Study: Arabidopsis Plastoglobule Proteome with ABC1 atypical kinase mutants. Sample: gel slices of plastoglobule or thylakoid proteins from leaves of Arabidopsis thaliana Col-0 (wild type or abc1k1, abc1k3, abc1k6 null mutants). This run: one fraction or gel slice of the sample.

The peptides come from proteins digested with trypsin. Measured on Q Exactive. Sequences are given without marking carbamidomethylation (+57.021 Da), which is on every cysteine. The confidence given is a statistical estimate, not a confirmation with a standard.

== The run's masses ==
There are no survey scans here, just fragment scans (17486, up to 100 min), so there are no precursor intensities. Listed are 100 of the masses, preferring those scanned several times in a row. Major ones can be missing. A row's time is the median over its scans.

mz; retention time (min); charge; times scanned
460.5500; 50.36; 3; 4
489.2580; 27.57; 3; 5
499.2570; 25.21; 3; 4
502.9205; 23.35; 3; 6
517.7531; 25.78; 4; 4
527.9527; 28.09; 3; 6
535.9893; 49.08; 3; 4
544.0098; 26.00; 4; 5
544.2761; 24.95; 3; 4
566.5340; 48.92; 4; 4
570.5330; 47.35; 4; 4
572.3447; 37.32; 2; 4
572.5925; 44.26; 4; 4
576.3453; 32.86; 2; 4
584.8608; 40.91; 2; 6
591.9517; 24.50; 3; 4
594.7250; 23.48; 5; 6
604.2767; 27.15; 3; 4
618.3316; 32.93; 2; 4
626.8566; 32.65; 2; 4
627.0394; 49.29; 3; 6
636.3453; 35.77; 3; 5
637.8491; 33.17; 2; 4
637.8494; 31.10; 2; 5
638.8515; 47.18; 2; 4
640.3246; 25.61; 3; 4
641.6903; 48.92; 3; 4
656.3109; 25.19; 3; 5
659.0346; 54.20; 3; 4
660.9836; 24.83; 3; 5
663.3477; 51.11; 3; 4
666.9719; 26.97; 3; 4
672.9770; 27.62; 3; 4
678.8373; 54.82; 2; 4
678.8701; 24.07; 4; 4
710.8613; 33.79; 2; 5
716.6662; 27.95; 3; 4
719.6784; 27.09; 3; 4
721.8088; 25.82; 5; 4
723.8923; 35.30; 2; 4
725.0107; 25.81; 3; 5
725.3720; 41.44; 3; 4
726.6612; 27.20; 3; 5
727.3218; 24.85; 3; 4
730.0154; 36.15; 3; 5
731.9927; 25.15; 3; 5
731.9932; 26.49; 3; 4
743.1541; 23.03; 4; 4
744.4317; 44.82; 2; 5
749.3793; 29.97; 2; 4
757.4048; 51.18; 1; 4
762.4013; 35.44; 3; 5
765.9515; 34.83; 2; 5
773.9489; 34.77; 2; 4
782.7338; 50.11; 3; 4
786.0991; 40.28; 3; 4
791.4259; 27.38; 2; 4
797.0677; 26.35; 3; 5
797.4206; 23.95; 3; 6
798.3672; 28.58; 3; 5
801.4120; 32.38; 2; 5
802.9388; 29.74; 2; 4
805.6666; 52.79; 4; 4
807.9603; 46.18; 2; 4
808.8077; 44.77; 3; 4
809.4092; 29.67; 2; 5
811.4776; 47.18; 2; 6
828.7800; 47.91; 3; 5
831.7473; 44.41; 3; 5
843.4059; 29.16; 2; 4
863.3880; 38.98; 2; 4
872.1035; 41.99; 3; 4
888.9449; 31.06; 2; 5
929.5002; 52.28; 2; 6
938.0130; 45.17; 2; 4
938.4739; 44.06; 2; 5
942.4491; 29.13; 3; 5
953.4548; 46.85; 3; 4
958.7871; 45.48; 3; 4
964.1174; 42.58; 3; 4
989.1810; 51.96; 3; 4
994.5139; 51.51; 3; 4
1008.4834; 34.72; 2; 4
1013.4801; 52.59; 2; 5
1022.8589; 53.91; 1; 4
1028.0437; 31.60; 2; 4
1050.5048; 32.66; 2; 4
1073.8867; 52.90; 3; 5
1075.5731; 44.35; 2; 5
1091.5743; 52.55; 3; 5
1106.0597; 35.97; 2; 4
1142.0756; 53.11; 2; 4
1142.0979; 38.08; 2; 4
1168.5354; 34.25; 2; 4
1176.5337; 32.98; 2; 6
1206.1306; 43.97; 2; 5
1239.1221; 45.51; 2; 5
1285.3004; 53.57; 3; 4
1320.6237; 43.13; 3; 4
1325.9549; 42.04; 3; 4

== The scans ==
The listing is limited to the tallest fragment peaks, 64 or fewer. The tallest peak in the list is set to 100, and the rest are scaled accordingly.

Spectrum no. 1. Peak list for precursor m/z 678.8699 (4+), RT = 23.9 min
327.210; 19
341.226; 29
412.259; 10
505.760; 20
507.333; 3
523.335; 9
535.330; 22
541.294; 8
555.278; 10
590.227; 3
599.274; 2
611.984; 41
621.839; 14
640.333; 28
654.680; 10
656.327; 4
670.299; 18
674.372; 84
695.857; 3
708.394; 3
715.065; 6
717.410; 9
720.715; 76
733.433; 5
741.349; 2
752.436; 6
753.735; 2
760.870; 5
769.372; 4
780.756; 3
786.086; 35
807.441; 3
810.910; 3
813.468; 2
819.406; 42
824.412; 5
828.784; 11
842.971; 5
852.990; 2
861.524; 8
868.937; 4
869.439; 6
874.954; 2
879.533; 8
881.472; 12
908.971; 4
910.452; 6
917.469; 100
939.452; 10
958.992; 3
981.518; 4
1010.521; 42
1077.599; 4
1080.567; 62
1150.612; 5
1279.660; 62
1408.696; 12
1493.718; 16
Shortlist:
1) EVKPVPTKPVTQEPTAPKEDEAPPK (99%)
From: Protein TIC 62, chloroplastic (TIC62, Q8H0U5)
Peak annotations: {"412.259": "y4", "541.294": "y5", "656.327": "y6", "1010.521": "y9", "505.760": "y9++", "1279.660": "y12", "640.333": "y12++", "1408.696": "y13", "819.406": "y15++", "868.937": "y16++", "917.469": "y17++", "611.984": "y17+++", "981.518": "y18++", "654.680": "y18+++", "1080.567": "y20++", "720.715": "y20+++", "753.735": "y21+++", "786.086": "y22+++", "828.784": "y23+++", "621.839": "y23++++", "879.533": "b8", "717.410": "b13++", "695.857": "y13-H2O++", "535.330": "b5-H2O", "733.433": "b7-H2O", "861.524": "b8-H2O", "708.394": "b13-H2O++", "807.441": "b15-H2O++", "842.971": "b16-H2O++", "674.372": "precursor-H2O++++", "555.278": "internal PVTQE", "599.274": "internal PKEDE", "869.439": "y16++ isotope"}

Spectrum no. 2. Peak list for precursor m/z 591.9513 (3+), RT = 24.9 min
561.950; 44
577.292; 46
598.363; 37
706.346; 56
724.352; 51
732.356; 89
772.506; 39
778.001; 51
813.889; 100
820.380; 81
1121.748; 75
Shortlist:
1) FYKEEEKNEPDFAK (85%)
From: Phosphoglycerate kinase 2, chloroplastic (At1g56190, P50318)
Peak annotations: {"577.292": "y5", "706.346": "y6", "820.380": "y7", "732.356": "y12++", "813.889": "y13++"}

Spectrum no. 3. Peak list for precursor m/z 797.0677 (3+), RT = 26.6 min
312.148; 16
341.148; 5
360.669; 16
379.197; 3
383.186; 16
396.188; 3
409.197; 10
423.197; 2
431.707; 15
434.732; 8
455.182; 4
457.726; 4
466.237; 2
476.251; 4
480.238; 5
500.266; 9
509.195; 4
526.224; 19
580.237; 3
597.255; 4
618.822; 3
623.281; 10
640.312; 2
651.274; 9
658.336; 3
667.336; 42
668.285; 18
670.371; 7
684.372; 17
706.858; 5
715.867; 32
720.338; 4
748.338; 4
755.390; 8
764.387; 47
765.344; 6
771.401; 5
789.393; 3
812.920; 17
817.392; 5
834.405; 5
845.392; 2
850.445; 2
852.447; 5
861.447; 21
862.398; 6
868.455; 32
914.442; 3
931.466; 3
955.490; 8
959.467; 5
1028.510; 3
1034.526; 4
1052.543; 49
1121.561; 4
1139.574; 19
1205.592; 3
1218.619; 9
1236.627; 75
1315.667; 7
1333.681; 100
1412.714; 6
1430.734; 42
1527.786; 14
Shortlist:
1) AAPQDNAPPPPPPSPSPSPSPQGAK (99%)
From: Dicarboxylate transporter 2.1, chloroplastic (DIT2-1, Q9FMF7)
Peak annotations: {"684.372": "y7", "771.401": "y8", "868.455": "y9", "434.732": "y9++", "955.490": "y10", "1052.543": "y11", "1139.574": "y12", "1236.627": "y13", "618.822": "y13++", "1333.681": "y14", "667.336": "y14++", "1430.734": "y15", "715.867": "y15++", "1527.786": "y16", "764.387": "y16++", "812.920": "y17++", "861.447": "y18++", "597.255": "b6", "765.344": "b8", "862.398": "b9", "959.467": "b10", "850.445": "y9-H2O", "1034.526": "y11-H2O", "1121.561": "y12-H2O", "1218.619": "y13-H2O", "1315.667": "y14-H2O", "658.336": "y14-H2O++", "1412.714": "y15-H2O", "706.858": "y15-H2O++", "755.390": "y16-H2O++", "852.447": "y18-H2O++", "580.237": "b6-NH3", "651.274": "b7-NH3", "748.338": "b8-NH3", "845.392": "b9-NH3", "931.466": "a10", "341.148": "internal PQD", "379.197": "internal PPPS", "476.251": "internal PPPPS", "526.224": "internal PQDNA", "623.281": "internal PQDNAP"}

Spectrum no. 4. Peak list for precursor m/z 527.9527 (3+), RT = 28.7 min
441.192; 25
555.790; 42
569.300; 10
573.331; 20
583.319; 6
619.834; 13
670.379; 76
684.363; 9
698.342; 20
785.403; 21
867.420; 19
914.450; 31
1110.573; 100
Shortlist:
1) TIEKPVEDPSELPK (99%)
From: Glutamine synthetase, chloroplastic/mitochondrial (GLN2, Q43127)
Peak annotations: {"573.331": "y5", "670.379": "y6", "785.403": "y7", "914.450": "y8", "1110.573": "y10", "555.790": "y10++", "619.834": "y11++", "684.363": "y12++"}

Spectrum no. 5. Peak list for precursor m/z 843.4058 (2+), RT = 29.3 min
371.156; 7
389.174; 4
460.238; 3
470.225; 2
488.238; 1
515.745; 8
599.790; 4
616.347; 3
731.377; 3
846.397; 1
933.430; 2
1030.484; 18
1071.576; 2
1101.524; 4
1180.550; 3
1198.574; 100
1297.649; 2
Shortlist:
1) VSDSVPAPSDDAEQLR (99%)
From: Annexin D1 (ANN1, Q9SYT0)
Peak annotations: {"616.347": "y5", "731.377": "y6", "846.397": "y7", "933.430": "y8", "1030.484": "y9", "515.745": "y9++", "1101.524": "y10", "1198.574": "y11", "599.790": "y11++", "1297.649": "y12", "389.174": "b4", "488.238": "b5", "371.156": "b4-H2O", "470.225": "b5-H2O"}

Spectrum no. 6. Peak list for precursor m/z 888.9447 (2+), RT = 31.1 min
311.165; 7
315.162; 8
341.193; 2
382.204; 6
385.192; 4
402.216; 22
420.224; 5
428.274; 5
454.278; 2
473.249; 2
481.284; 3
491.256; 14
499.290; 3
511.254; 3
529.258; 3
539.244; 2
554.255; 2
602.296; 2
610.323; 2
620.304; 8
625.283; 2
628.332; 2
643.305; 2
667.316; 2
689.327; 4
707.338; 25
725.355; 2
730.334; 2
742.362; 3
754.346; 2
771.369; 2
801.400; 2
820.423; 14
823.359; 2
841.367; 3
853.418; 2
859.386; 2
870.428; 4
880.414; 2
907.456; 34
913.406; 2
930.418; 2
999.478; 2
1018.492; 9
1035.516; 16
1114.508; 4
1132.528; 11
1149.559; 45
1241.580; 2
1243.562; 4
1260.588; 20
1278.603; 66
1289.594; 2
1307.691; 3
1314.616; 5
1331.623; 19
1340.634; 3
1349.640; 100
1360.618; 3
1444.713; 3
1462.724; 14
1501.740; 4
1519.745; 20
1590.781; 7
Shortlist:
1) VSAGLAENQSLSEAWSK (99%)
From: a variant or close relative of Photosystem II CP47 reaction center protein (psbB, P56777)
Peak annotations: {"420.224": "y3", "620.304": "y5", "707.338": "y6", "820.423": "y7", "907.456": "y8", "1035.516": "y9", "1149.559": "y10", "1278.603": "y11", "1349.640": "y12", "1462.724": "y13", "1519.745": "y14", "1590.781": "y15", "499.290": "b6", "628.332": "b7", "870.428": "b9", "402.216": "y3-H2O", "473.249": "y4-H2O", "602.296": "y5-H2O", "689.327": "y6-H2O", "1018.492": "y9-NH3", "1132.528": "y10-NH3", "1260.588": "y11-H2O", "1331.623": "y12-H2O", "1444.713": "y13-H2O", "1501.740": "y14-H2O", "610.323": "b7-H2O", "725.355": "b8-NH3", "1340.634": "b14-NH3"}

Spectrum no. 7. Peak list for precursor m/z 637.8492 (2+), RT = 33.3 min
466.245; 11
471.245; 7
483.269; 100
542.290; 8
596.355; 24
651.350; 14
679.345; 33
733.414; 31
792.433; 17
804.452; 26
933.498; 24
Shortlist:
1) DLLEAHIPPGGR (90%)
From: Photosystem I P700 chlorophyll a apoprotein A2 (psaB, P56767)
Peak annotations: {"483.269": "y5", "596.355": "y6", "733.414": "y7", "804.452": "y8", "933.498": "y9", "471.245": "b4", "542.290": "b5", "679.345": "b6", "792.433": "b7", "466.245": "y5-NH3", "651.350": "a6"}

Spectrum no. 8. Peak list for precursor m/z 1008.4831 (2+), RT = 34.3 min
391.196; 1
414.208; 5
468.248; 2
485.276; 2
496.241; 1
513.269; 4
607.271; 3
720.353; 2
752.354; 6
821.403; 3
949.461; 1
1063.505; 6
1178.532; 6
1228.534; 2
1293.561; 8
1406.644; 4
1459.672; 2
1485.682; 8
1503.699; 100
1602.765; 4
Shortlist:
1) ADLNVPLDDNQTITDDTR (99%)
From: Phosphoglycerate kinase 1, chloroplastic (PGK1, Q9LD57)
Peak annotations: {"391.196": "y3", "607.271": "y5", "720.353": "y6", "821.403": "y7", "949.461": "y8", "1063.505": "y9", "1178.532": "y10", "1293.561": "y11", "1406.644": "y12", "1503.699": "y13", "752.354": "y13++", "1602.765": "y14", "513.269": "b5", "1485.682": "y13-H2O", "496.241": "b5-NH3", "485.276": "a5"}

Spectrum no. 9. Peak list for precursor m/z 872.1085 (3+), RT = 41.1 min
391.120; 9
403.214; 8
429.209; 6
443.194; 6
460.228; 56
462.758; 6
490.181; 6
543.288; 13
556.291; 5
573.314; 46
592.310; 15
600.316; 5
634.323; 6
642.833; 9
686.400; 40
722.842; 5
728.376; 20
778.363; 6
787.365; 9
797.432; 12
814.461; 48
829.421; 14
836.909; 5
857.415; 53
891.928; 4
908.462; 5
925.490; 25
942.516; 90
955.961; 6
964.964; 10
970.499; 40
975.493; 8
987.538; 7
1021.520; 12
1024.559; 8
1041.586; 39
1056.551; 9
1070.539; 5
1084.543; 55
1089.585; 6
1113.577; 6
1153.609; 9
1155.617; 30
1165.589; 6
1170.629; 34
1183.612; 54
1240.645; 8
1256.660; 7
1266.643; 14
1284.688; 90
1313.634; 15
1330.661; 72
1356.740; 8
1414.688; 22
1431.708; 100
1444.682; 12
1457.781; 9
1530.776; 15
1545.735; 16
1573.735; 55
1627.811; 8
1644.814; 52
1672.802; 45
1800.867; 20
Shortlist:
1) GRDTLGQEINVTCEVQQLLGNNR (99%)
From: ATP synthase subunit beta, chloroplastic (atpB, P19366)
Peak annotations: {"460.228": "y4", "573.314": "y5", "686.400": "y6", "814.461": "y7", "942.516": "y8", "1041.586": "y9", "1170.629": "y10", "1330.661": "y11", "1431.708": "y12", "1530.776": "y13", "1644.814": "y14", "543.288": "b5", "600.316": "b6", "728.376": "b7", "857.415": "b8", "429.209": "b8++", "970.499": "b9", "1084.543": "b10", "1183.612": "b11", "592.310": "b11++", "642.833": "b12++", "1444.682": "b13", "722.842": "b13++", "1573.735": "b14", "787.365": "b14++", "1672.802": "b15", "836.909": "b15++", "1800.867": "b16", "964.964": "b17++", "556.291": "y5-NH3", "797.432": "y7-NH3", "925.490": "y8-NH3", "1024.559": "y9-NH3", "1153.609": "y10-NH3", "1313.634": "y11-NH3", "1414.688": "y12-NH3", "1266.643": "b12-H2O", "634.323": "b12-NH3++", "778.363": "b14-H2O++", "891.928": "b16-H2O++", "955.961": "b17-H2O++", "829.421": "a8", "1056.551": "a10", "1155.617": "a11", "1545.735": "a14"}

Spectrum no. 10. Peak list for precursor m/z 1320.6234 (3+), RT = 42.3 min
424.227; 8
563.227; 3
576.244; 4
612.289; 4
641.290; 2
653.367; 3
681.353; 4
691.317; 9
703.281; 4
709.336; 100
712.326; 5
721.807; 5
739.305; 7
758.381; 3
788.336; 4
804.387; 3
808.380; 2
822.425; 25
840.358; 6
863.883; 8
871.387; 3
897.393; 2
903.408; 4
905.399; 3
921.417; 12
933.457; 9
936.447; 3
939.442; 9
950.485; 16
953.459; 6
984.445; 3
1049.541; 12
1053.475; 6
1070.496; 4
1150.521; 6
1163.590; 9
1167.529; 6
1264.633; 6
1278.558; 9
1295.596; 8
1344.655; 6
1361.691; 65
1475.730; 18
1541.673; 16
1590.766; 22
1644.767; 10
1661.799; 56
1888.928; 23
Shortlist:
1) MGGTTQYTVNNQM[Oxidation]VNATLMNIADNPTNVQLPGMYNK (98%)
From: Ribulose bisphosphate carboxylase/oxygenase activase, chloroplastic (RCA, P10896)
Peak annotations: {"424.227": "y3", "612.289": "y5", "709.336": "y6", "822.425": "y7", "950.485": "y8", "1049.541": "y9", "1163.590": "y10", "1264.633": "y11", "1361.691": "y12", "681.353": "y12++", "1475.730": "y13", "1590.766": "y14", "1661.799": "y15", "1888.928": "y17", "576.244": "b6", "739.305": "b7", "840.358": "b8", "939.442": "b9", "1053.475": "b10", "1167.529": "b11", "1541.673": "b14", "933.457": "y8-NH3", "1344.655": "y12-NH3", "1644.767": "y15-NH3", "936.447": "y17-NH3++", "921.417": "b9-H2O", "1278.558": "b12-NH3", "563.227": "internal PGMYN", "653.367": "internal PTNVQL"}

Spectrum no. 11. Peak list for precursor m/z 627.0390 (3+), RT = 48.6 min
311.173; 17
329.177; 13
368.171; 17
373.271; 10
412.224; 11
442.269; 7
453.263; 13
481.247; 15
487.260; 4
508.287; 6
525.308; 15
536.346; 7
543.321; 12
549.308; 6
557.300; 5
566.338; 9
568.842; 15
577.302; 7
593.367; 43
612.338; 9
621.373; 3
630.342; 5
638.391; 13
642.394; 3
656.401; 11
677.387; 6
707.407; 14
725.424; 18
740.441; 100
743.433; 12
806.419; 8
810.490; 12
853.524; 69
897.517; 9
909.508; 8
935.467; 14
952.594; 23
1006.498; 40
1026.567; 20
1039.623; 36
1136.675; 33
Shortlist:
1) ITNLTLSPSVIFGYLLK (99%)
From: Photosystem II CP43 reaction center protein (psbC, P56778)
Peak annotations: {"536.346": "y4", "593.367": "y5", "740.441": "y6", "853.524": "y7", "952.594": "y8", "1039.623": "y9", "1136.675": "y10", "568.842": "y10++", "442.269": "b4", "543.321": "b5", "656.401": "b6", "743.433": "b7", "311.173": "b3-H2O", "525.308": "b5-H2O", "638.391": "b6-H2O", "725.424": "b7-H2O", "909.508": "b9-H2O", "621.373": "precursor-NH3+++", "481.247": "internal IFGY"}

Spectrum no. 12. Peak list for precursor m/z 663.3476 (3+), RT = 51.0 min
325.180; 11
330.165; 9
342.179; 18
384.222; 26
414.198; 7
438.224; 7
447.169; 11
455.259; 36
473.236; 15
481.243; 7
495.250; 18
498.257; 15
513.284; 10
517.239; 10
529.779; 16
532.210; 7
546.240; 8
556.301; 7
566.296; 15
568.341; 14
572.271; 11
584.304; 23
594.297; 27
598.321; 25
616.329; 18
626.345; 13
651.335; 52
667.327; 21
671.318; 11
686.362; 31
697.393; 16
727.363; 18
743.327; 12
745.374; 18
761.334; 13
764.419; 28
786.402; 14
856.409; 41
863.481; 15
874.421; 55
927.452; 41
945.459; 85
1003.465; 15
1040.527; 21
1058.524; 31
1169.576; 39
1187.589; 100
Shortlist:
1) LASASSVEEALEIAQAALQS (90%)
From: Monodehydroascorbate reductase, chloroplastic/mitochondrial (MDAR5, P92947)
Peak annotations: {"616.329": "b7", "745.374": "b8", "874.421": "b9", "945.459": "b10", "1058.524": "b11", "1187.589": "b12", "330.165": "y3-NH3", "598.321": "b7-H2O", "727.363": "b8-H2O", "856.409": "b9-H2O", "927.452": "b10-H2O", "1040.527": "b11-H2O", "1169.576": "b12-H2O", "342.179": "internal AQAA"}

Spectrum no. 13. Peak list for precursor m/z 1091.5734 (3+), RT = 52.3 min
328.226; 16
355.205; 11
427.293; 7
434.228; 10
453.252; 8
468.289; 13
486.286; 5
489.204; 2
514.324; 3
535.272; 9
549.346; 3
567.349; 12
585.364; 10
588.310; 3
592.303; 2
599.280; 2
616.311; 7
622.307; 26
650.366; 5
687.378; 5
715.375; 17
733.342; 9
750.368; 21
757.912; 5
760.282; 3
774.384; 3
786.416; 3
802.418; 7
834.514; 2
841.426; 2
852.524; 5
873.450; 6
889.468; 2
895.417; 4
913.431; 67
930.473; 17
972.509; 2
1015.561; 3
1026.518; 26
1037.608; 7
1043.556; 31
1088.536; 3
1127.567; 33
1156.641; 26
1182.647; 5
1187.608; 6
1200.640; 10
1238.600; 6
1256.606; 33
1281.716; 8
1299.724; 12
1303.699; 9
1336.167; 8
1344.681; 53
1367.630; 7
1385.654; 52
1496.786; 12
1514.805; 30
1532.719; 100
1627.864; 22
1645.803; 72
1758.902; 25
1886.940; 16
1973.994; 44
Shortlist:
1) TLLVSAPGLGQYVSGAILFEETLYQSTTEGK (99%)
From: Fructose-bisphosphate aldolase 2, chloroplastic (FBA2, Q944G9)
Peak annotations: {"434.228": "y4", "535.272": "y5", "622.307": "y6", "750.368": "y7", "913.431": "y8", "1026.518": "y9", "1127.567": "y10", "1256.606": "y11", "1385.654": "y12", "1532.719": "y13", "1645.803": "y14", "1758.902": "y15", "1886.940": "y17", "1973.994": "y18", "1344.681": "y25++", "328.226": "b3", "427.293": "b4", "514.324": "b5", "585.364": "b6", "852.524": "b9", "1037.608": "b11", "1299.724": "b13", "1514.805": "b16", "733.342": "y7-NH3", "895.417": "y8-H2O", "1238.600": "y11-H2O", "1367.630": "y12-H2O", "1336.167": "y25-NH3++", "567.349": "b6-H2O", "834.514": "b9-H2O", "1182.647": "b12-H2O", "1281.716": "b13-H2O", "616.311": "internal PGLGQY"}

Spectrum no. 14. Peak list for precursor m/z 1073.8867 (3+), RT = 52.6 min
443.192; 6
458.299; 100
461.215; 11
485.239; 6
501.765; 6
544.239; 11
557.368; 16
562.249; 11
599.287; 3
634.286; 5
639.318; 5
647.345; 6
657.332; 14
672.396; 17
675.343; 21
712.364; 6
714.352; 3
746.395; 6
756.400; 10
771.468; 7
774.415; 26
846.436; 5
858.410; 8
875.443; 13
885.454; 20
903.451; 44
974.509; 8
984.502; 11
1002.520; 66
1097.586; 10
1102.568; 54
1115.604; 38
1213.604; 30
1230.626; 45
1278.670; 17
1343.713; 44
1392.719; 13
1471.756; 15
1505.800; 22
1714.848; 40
Shortlist:
1) PFSETLVEVLYNINEQLQTDDVDVPLTK (99%)
From: ATP synthase gamma chain 1, chloroplastic (ATPC1, Q01908)
Peak annotations: {"458.299": "y4", "557.368": "y5", "672.396": "y6", "771.468": "y7", "1102.568": "y10", "1230.626": "y11", "1343.713": "y12", "1471.756": "y13", "1714.848": "y15", "562.249": "b5", "675.343": "b6", "774.415": "b7", "903.451": "b8", "1002.520": "b9", "1115.604": "b10", "1278.670": "b11", "1392.719": "b12", "1505.800": "b13", "1213.604": "y11-NH3", "443.192": "b4-H2O", "544.239": "b5-H2O", "657.332": "b6-H2O", "756.400": "b7-H2O", "984.502": "b9-H2O", "1097.586": "b10-H2O", "647.345": "a6", "485.239": "internal INEQ"}

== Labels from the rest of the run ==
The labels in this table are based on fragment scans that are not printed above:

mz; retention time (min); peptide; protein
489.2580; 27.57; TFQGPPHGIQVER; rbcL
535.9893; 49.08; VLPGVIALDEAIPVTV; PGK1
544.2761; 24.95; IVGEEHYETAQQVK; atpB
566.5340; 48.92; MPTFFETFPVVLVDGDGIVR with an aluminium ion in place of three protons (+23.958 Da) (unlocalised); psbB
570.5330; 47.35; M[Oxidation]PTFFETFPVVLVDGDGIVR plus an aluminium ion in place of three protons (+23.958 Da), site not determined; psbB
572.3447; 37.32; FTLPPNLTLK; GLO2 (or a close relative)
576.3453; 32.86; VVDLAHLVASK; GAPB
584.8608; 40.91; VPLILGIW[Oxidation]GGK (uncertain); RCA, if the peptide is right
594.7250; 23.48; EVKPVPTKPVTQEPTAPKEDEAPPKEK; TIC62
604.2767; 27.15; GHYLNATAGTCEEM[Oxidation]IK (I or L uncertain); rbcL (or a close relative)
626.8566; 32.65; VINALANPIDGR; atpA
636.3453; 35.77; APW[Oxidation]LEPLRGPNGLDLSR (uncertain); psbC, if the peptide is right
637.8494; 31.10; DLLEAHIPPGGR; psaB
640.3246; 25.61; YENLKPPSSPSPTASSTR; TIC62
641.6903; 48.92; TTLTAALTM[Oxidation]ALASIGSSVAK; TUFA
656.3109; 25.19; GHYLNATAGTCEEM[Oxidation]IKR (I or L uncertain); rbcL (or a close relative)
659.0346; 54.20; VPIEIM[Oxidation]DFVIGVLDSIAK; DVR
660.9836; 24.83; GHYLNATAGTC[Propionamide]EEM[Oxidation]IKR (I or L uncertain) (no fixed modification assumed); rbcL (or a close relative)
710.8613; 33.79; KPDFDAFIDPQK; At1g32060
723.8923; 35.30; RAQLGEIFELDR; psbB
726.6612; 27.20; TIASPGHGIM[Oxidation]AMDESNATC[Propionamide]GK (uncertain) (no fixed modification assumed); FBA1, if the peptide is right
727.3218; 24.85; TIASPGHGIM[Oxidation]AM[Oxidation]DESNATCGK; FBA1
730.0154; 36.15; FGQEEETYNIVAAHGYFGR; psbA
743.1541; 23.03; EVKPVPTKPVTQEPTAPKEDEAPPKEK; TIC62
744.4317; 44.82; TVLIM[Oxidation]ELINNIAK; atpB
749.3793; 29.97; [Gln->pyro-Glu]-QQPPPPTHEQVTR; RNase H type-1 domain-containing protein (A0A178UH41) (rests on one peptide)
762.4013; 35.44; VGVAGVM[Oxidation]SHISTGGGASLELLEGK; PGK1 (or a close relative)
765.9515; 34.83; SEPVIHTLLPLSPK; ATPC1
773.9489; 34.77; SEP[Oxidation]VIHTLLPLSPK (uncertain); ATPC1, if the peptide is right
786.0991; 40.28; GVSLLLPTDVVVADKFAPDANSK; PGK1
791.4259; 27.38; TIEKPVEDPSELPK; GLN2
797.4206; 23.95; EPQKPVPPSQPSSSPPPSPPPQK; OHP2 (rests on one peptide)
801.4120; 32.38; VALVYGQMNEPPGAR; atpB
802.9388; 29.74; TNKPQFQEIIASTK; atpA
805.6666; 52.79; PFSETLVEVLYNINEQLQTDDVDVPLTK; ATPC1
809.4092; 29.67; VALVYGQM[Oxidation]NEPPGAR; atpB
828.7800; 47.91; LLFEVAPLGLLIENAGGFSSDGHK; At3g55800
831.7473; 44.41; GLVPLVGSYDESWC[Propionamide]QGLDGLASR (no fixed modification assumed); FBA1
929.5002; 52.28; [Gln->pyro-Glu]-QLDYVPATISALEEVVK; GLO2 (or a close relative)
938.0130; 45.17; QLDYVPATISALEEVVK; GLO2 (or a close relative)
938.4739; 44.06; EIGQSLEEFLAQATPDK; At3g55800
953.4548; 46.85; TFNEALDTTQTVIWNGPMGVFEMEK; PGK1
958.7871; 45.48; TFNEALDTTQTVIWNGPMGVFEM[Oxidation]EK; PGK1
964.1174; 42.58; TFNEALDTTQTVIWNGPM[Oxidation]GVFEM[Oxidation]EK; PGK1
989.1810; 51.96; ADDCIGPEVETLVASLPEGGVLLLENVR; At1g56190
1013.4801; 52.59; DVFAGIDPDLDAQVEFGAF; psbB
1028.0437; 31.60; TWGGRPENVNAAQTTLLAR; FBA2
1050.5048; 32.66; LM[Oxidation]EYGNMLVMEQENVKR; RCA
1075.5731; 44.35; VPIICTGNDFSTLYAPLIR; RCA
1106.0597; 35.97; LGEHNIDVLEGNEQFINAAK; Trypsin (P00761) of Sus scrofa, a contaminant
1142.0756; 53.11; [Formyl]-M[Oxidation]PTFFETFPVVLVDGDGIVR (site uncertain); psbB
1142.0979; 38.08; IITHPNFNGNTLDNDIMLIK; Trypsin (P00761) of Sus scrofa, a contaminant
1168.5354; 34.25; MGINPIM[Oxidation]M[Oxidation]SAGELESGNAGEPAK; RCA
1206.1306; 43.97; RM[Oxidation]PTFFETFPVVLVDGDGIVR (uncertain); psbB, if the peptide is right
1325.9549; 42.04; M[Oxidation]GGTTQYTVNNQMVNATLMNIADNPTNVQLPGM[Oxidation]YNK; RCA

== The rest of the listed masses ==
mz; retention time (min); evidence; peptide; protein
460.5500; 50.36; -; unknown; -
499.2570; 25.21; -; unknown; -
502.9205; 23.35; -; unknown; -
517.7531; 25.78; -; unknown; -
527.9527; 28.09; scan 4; TIEKPVEDPSELPK; GLN2
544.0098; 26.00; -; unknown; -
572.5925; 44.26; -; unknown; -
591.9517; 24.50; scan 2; FYKEEEKNEPDFAK; At1g56190
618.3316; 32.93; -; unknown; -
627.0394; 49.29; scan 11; ITNLTLSPSVIFGYLLK; psbC
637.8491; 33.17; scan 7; DLLEAHIPPGGR; psaB
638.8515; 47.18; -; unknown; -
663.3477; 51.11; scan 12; LASASSVEEALEIAQAALQS; MDAR5
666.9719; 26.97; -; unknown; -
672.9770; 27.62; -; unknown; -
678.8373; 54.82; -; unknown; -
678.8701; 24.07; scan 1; EVKPVPTKPVTQEPTAPKEDEAPPK; TIC62
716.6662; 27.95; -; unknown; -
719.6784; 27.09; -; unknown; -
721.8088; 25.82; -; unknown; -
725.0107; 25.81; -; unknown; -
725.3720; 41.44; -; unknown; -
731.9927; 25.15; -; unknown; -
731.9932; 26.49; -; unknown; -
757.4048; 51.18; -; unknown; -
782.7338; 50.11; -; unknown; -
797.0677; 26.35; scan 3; AAPQDNAPPPPPPSPSPSPSPQGAK; DIT2-1
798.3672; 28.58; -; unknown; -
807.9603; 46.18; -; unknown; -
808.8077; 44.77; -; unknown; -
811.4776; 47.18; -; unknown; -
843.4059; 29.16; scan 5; VSDSVPAPSDDAEQLR; ANN1
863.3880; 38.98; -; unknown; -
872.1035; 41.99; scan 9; GRDTLGQEINVTCEVQQLLGNNR; atpB
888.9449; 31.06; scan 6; VSAGLAENQSLSEAWSK; a variant or close relative of psbB
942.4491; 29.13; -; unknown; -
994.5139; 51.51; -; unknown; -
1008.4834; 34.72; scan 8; ADLNVPLDDNQTITDDTR; PGK1
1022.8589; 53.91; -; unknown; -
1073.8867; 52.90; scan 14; PFSETLVEVLYNINEQLQTDDVDVPLTK; ATPC1
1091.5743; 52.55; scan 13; TLLVSAPGLGQYVSGAILFEETLYQSTTEGK; FBA2
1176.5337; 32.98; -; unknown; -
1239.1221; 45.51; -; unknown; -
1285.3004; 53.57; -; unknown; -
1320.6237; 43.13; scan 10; MGGTTQYTVNNQM[Oxidation]VNATLMNIADNPTNVQLPGMYNK; RCA

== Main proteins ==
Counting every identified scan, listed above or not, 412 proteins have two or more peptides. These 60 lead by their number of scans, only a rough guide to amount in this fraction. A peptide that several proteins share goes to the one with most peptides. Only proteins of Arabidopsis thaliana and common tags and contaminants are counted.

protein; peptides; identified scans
Photosystem II CP47 reaction center protein (psbB, P56777); 45; 723
Trypsin (P00761, Sus scrofa), a common contaminant; 13; 399
Ribulose bisphosphate carboxylase/oxygenase activase, chloroplastic (RCA, P10896); 40; 360
Ribulose bisphosphate carboxylase large chain (rbcL, O03042); 45; 349
Photosystem II CP43 reaction center protein (psbC, P56778); 31; 305
Phosphoglycerate kinase 1, chloroplastic (PGK1, Q9LD57); 36; 251
ATP synthase gamma chain 1, chloroplastic (ATPC1, Q01908); 32; 231
ATP synthase subunit beta, chloroplastic (atpB, P19366); 39; 222
Fructose-bisphosphate aldolase 2, chloroplastic (FBA2, Q944G9); 30; 205
Glyceraldehyde-3-phosphate dehydrogenase GAPA1, chloroplastic (GAPA1, P25856); 21; 152
Glyceraldehyde-3-phosphate dehydrogenase GAPB, chloroplastic (GAPB, P25857); 25; 120
Glutamine synthetase, chloroplastic/mitochondrial (GLN2, Q43127); 18; 111
ATP synthase subunit alpha, chloroplastic (atpA, P56757); 21; 83
Glycolate oxidase 2 (GLO2, Q9LRS0); 24; 80
Fructose-bisphosphate aldolase 1, chloroplastic (FBA1, Q9SJU4); 10; 72
Phosphoribulokinase, chloroplastic (At1g32060, P25697); 14; 68
Chloroplast stem-loop binding protein of 41 kDa b, chloroplastic (CSP41B, Q9SA52); 16; 64
Photosystem I P700 chlorophyll a apoprotein A2 (psaB, P56767); 17; 60
Fructose-1,6-bisphosphatase 1, chloroplastic (CFBP1, P25851); 22; 56
Elongation factor Tu, chloroplastic (TUFA, P17745); 19; 55
Sedoheptulose-1,7-bisphosphatase, chloroplastic (At3g55800, P46283); 11; 49
Photosystem II stability/assembly factor HCF136, chloroplastic (HCF136, O82660); 17; 42
Protein PLASTID TRANSCRIPTIONALLY ACTIVE 16, chloroplastic (PTAC16, Q9STF2); 21; 37
L-ascorbate peroxidase T, chloroplastic (APXT, Q42593); 13; 37
GDSL esterase/lipase ESM1 (ESM1, Q9LJG3); 13; 36
Geranylgeranyl diphosphate reductase, chloroplastic (CHLP, Q9CA67); 11; 35
Lipoxygenase 2, chloroplastic (LOX2, P38418); 18; 34
Allene oxide synthase, chloroplastic (CYP74A, Q96242); 17; 34
Aminomethyltransferase, mitochondrial (GDCST, O65396); 13; 34
Magnesium-protoporphyrin IX monomethyl ester [oxidative] cyclase, chloroplastic (CRD1, Q9M591); 12; 34
NAD(P)H-quinone oxidoreductase subunit H, chloroplastic (ndhH, P56753); 14; 32
Annexin D1 (ANN1, Q9SYT0); 13; 29
Peptidyl-prolyl cis-trans isomerase CYP38, chloroplastic (CYP38, Q9SSA5); 13; 29
ATP-dependent zinc metalloprotease FTSH 2, chloroplastic (FTSH2, O80860); 15; 26
Glutamate-1-semialdehyde 2,1-aminomutase 2, chloroplastic (GSA2, Q42522); 12; 26
Chloroplast stem-loop binding protein of 41 kDa a, chloroplastic (CSP41A, Q9LYA9); 13; 25
Uroporphyrinogen decarboxylase 2, chloroplastic (HEME2, O22886); 13; 25
Serine--glyoxylate aminotransferase (AGT1, Q56YA5); 10; 25
Protein TIC 62, chloroplastic (TIC62, Q8H0U5); 8; 25
Glutamate--glyoxylate aminotransferase 1 (GGAT1, Q9LR30); 16; 23
NADPH-dependent alkenal/one oxidoreductase, chloroplastic (AOR, Q9ZUC1); 12; 23
Protochlorophyllide reductase C, chloroplastic (PORC, O48741); 12; 23
Phosphoglycerate kinase 2, chloroplastic (At1g56190, P50318); 9; 23
hypothetical protein (AT9943_LOCUS17567, A0A7G2F3G0); 12; 22
Photosystem II D2 protein (psbD, P56761); 9; 22
Glycerate dehydrogenase HPR, peroxisomal (HPR, Q9C9W5); 13; 21
Aspartate aminotransferase, chloroplastic (ASP5, P46248); 11; 21
3-isopropylmalate dehydrogenase 1, chloroplastic (IMDH1, Q9FMT1); 11; 21
Peptidyl-prolyl cis-trans isomerase CYP37, chloroplastic (CYP37, P82869); 10; 21
ATP synthase subunit beta-1, mitochondrial (At5g08670, P83483) (or a close relative); 13; 20
Protease Do-like 1, chloroplastic (DEGP1, O22609); 11; 20
Arginase 2, chloroplastic/mitochondrial (ARGAH2, Q9ZPF5); 10; 20
FAD/NAD(P)-binding oxidoreductase family protein (F11F8_15, Q9SF45); 12; 19
Photosystem I P700 chlorophyll a apoprotein A1 (psaA, P56766); 8; 19
Calcium sensing receptor, chloroplastic (CAS, Q9FN48); 8; 19
3-ketoacyl-CoA thiolase 2, peroxisomal (PED1, Q56WD9); 8; 19
Photosynthetic NDH subunit of subcomplex B 1, chloroplastic (PNSB1, Q9S9N6); 11; 18
Photosynthetic NDH subunit of subcomplex B 2, chloroplastic (PNSB2, Q94AQ8); 11; 18
Malate dehydrogenase [NADP], chloroplastic (At5g58330, Q8H1E2); 11; 17
Protein TIC 40, chloroplastic (TIC40, Q9FMD5); 11; 17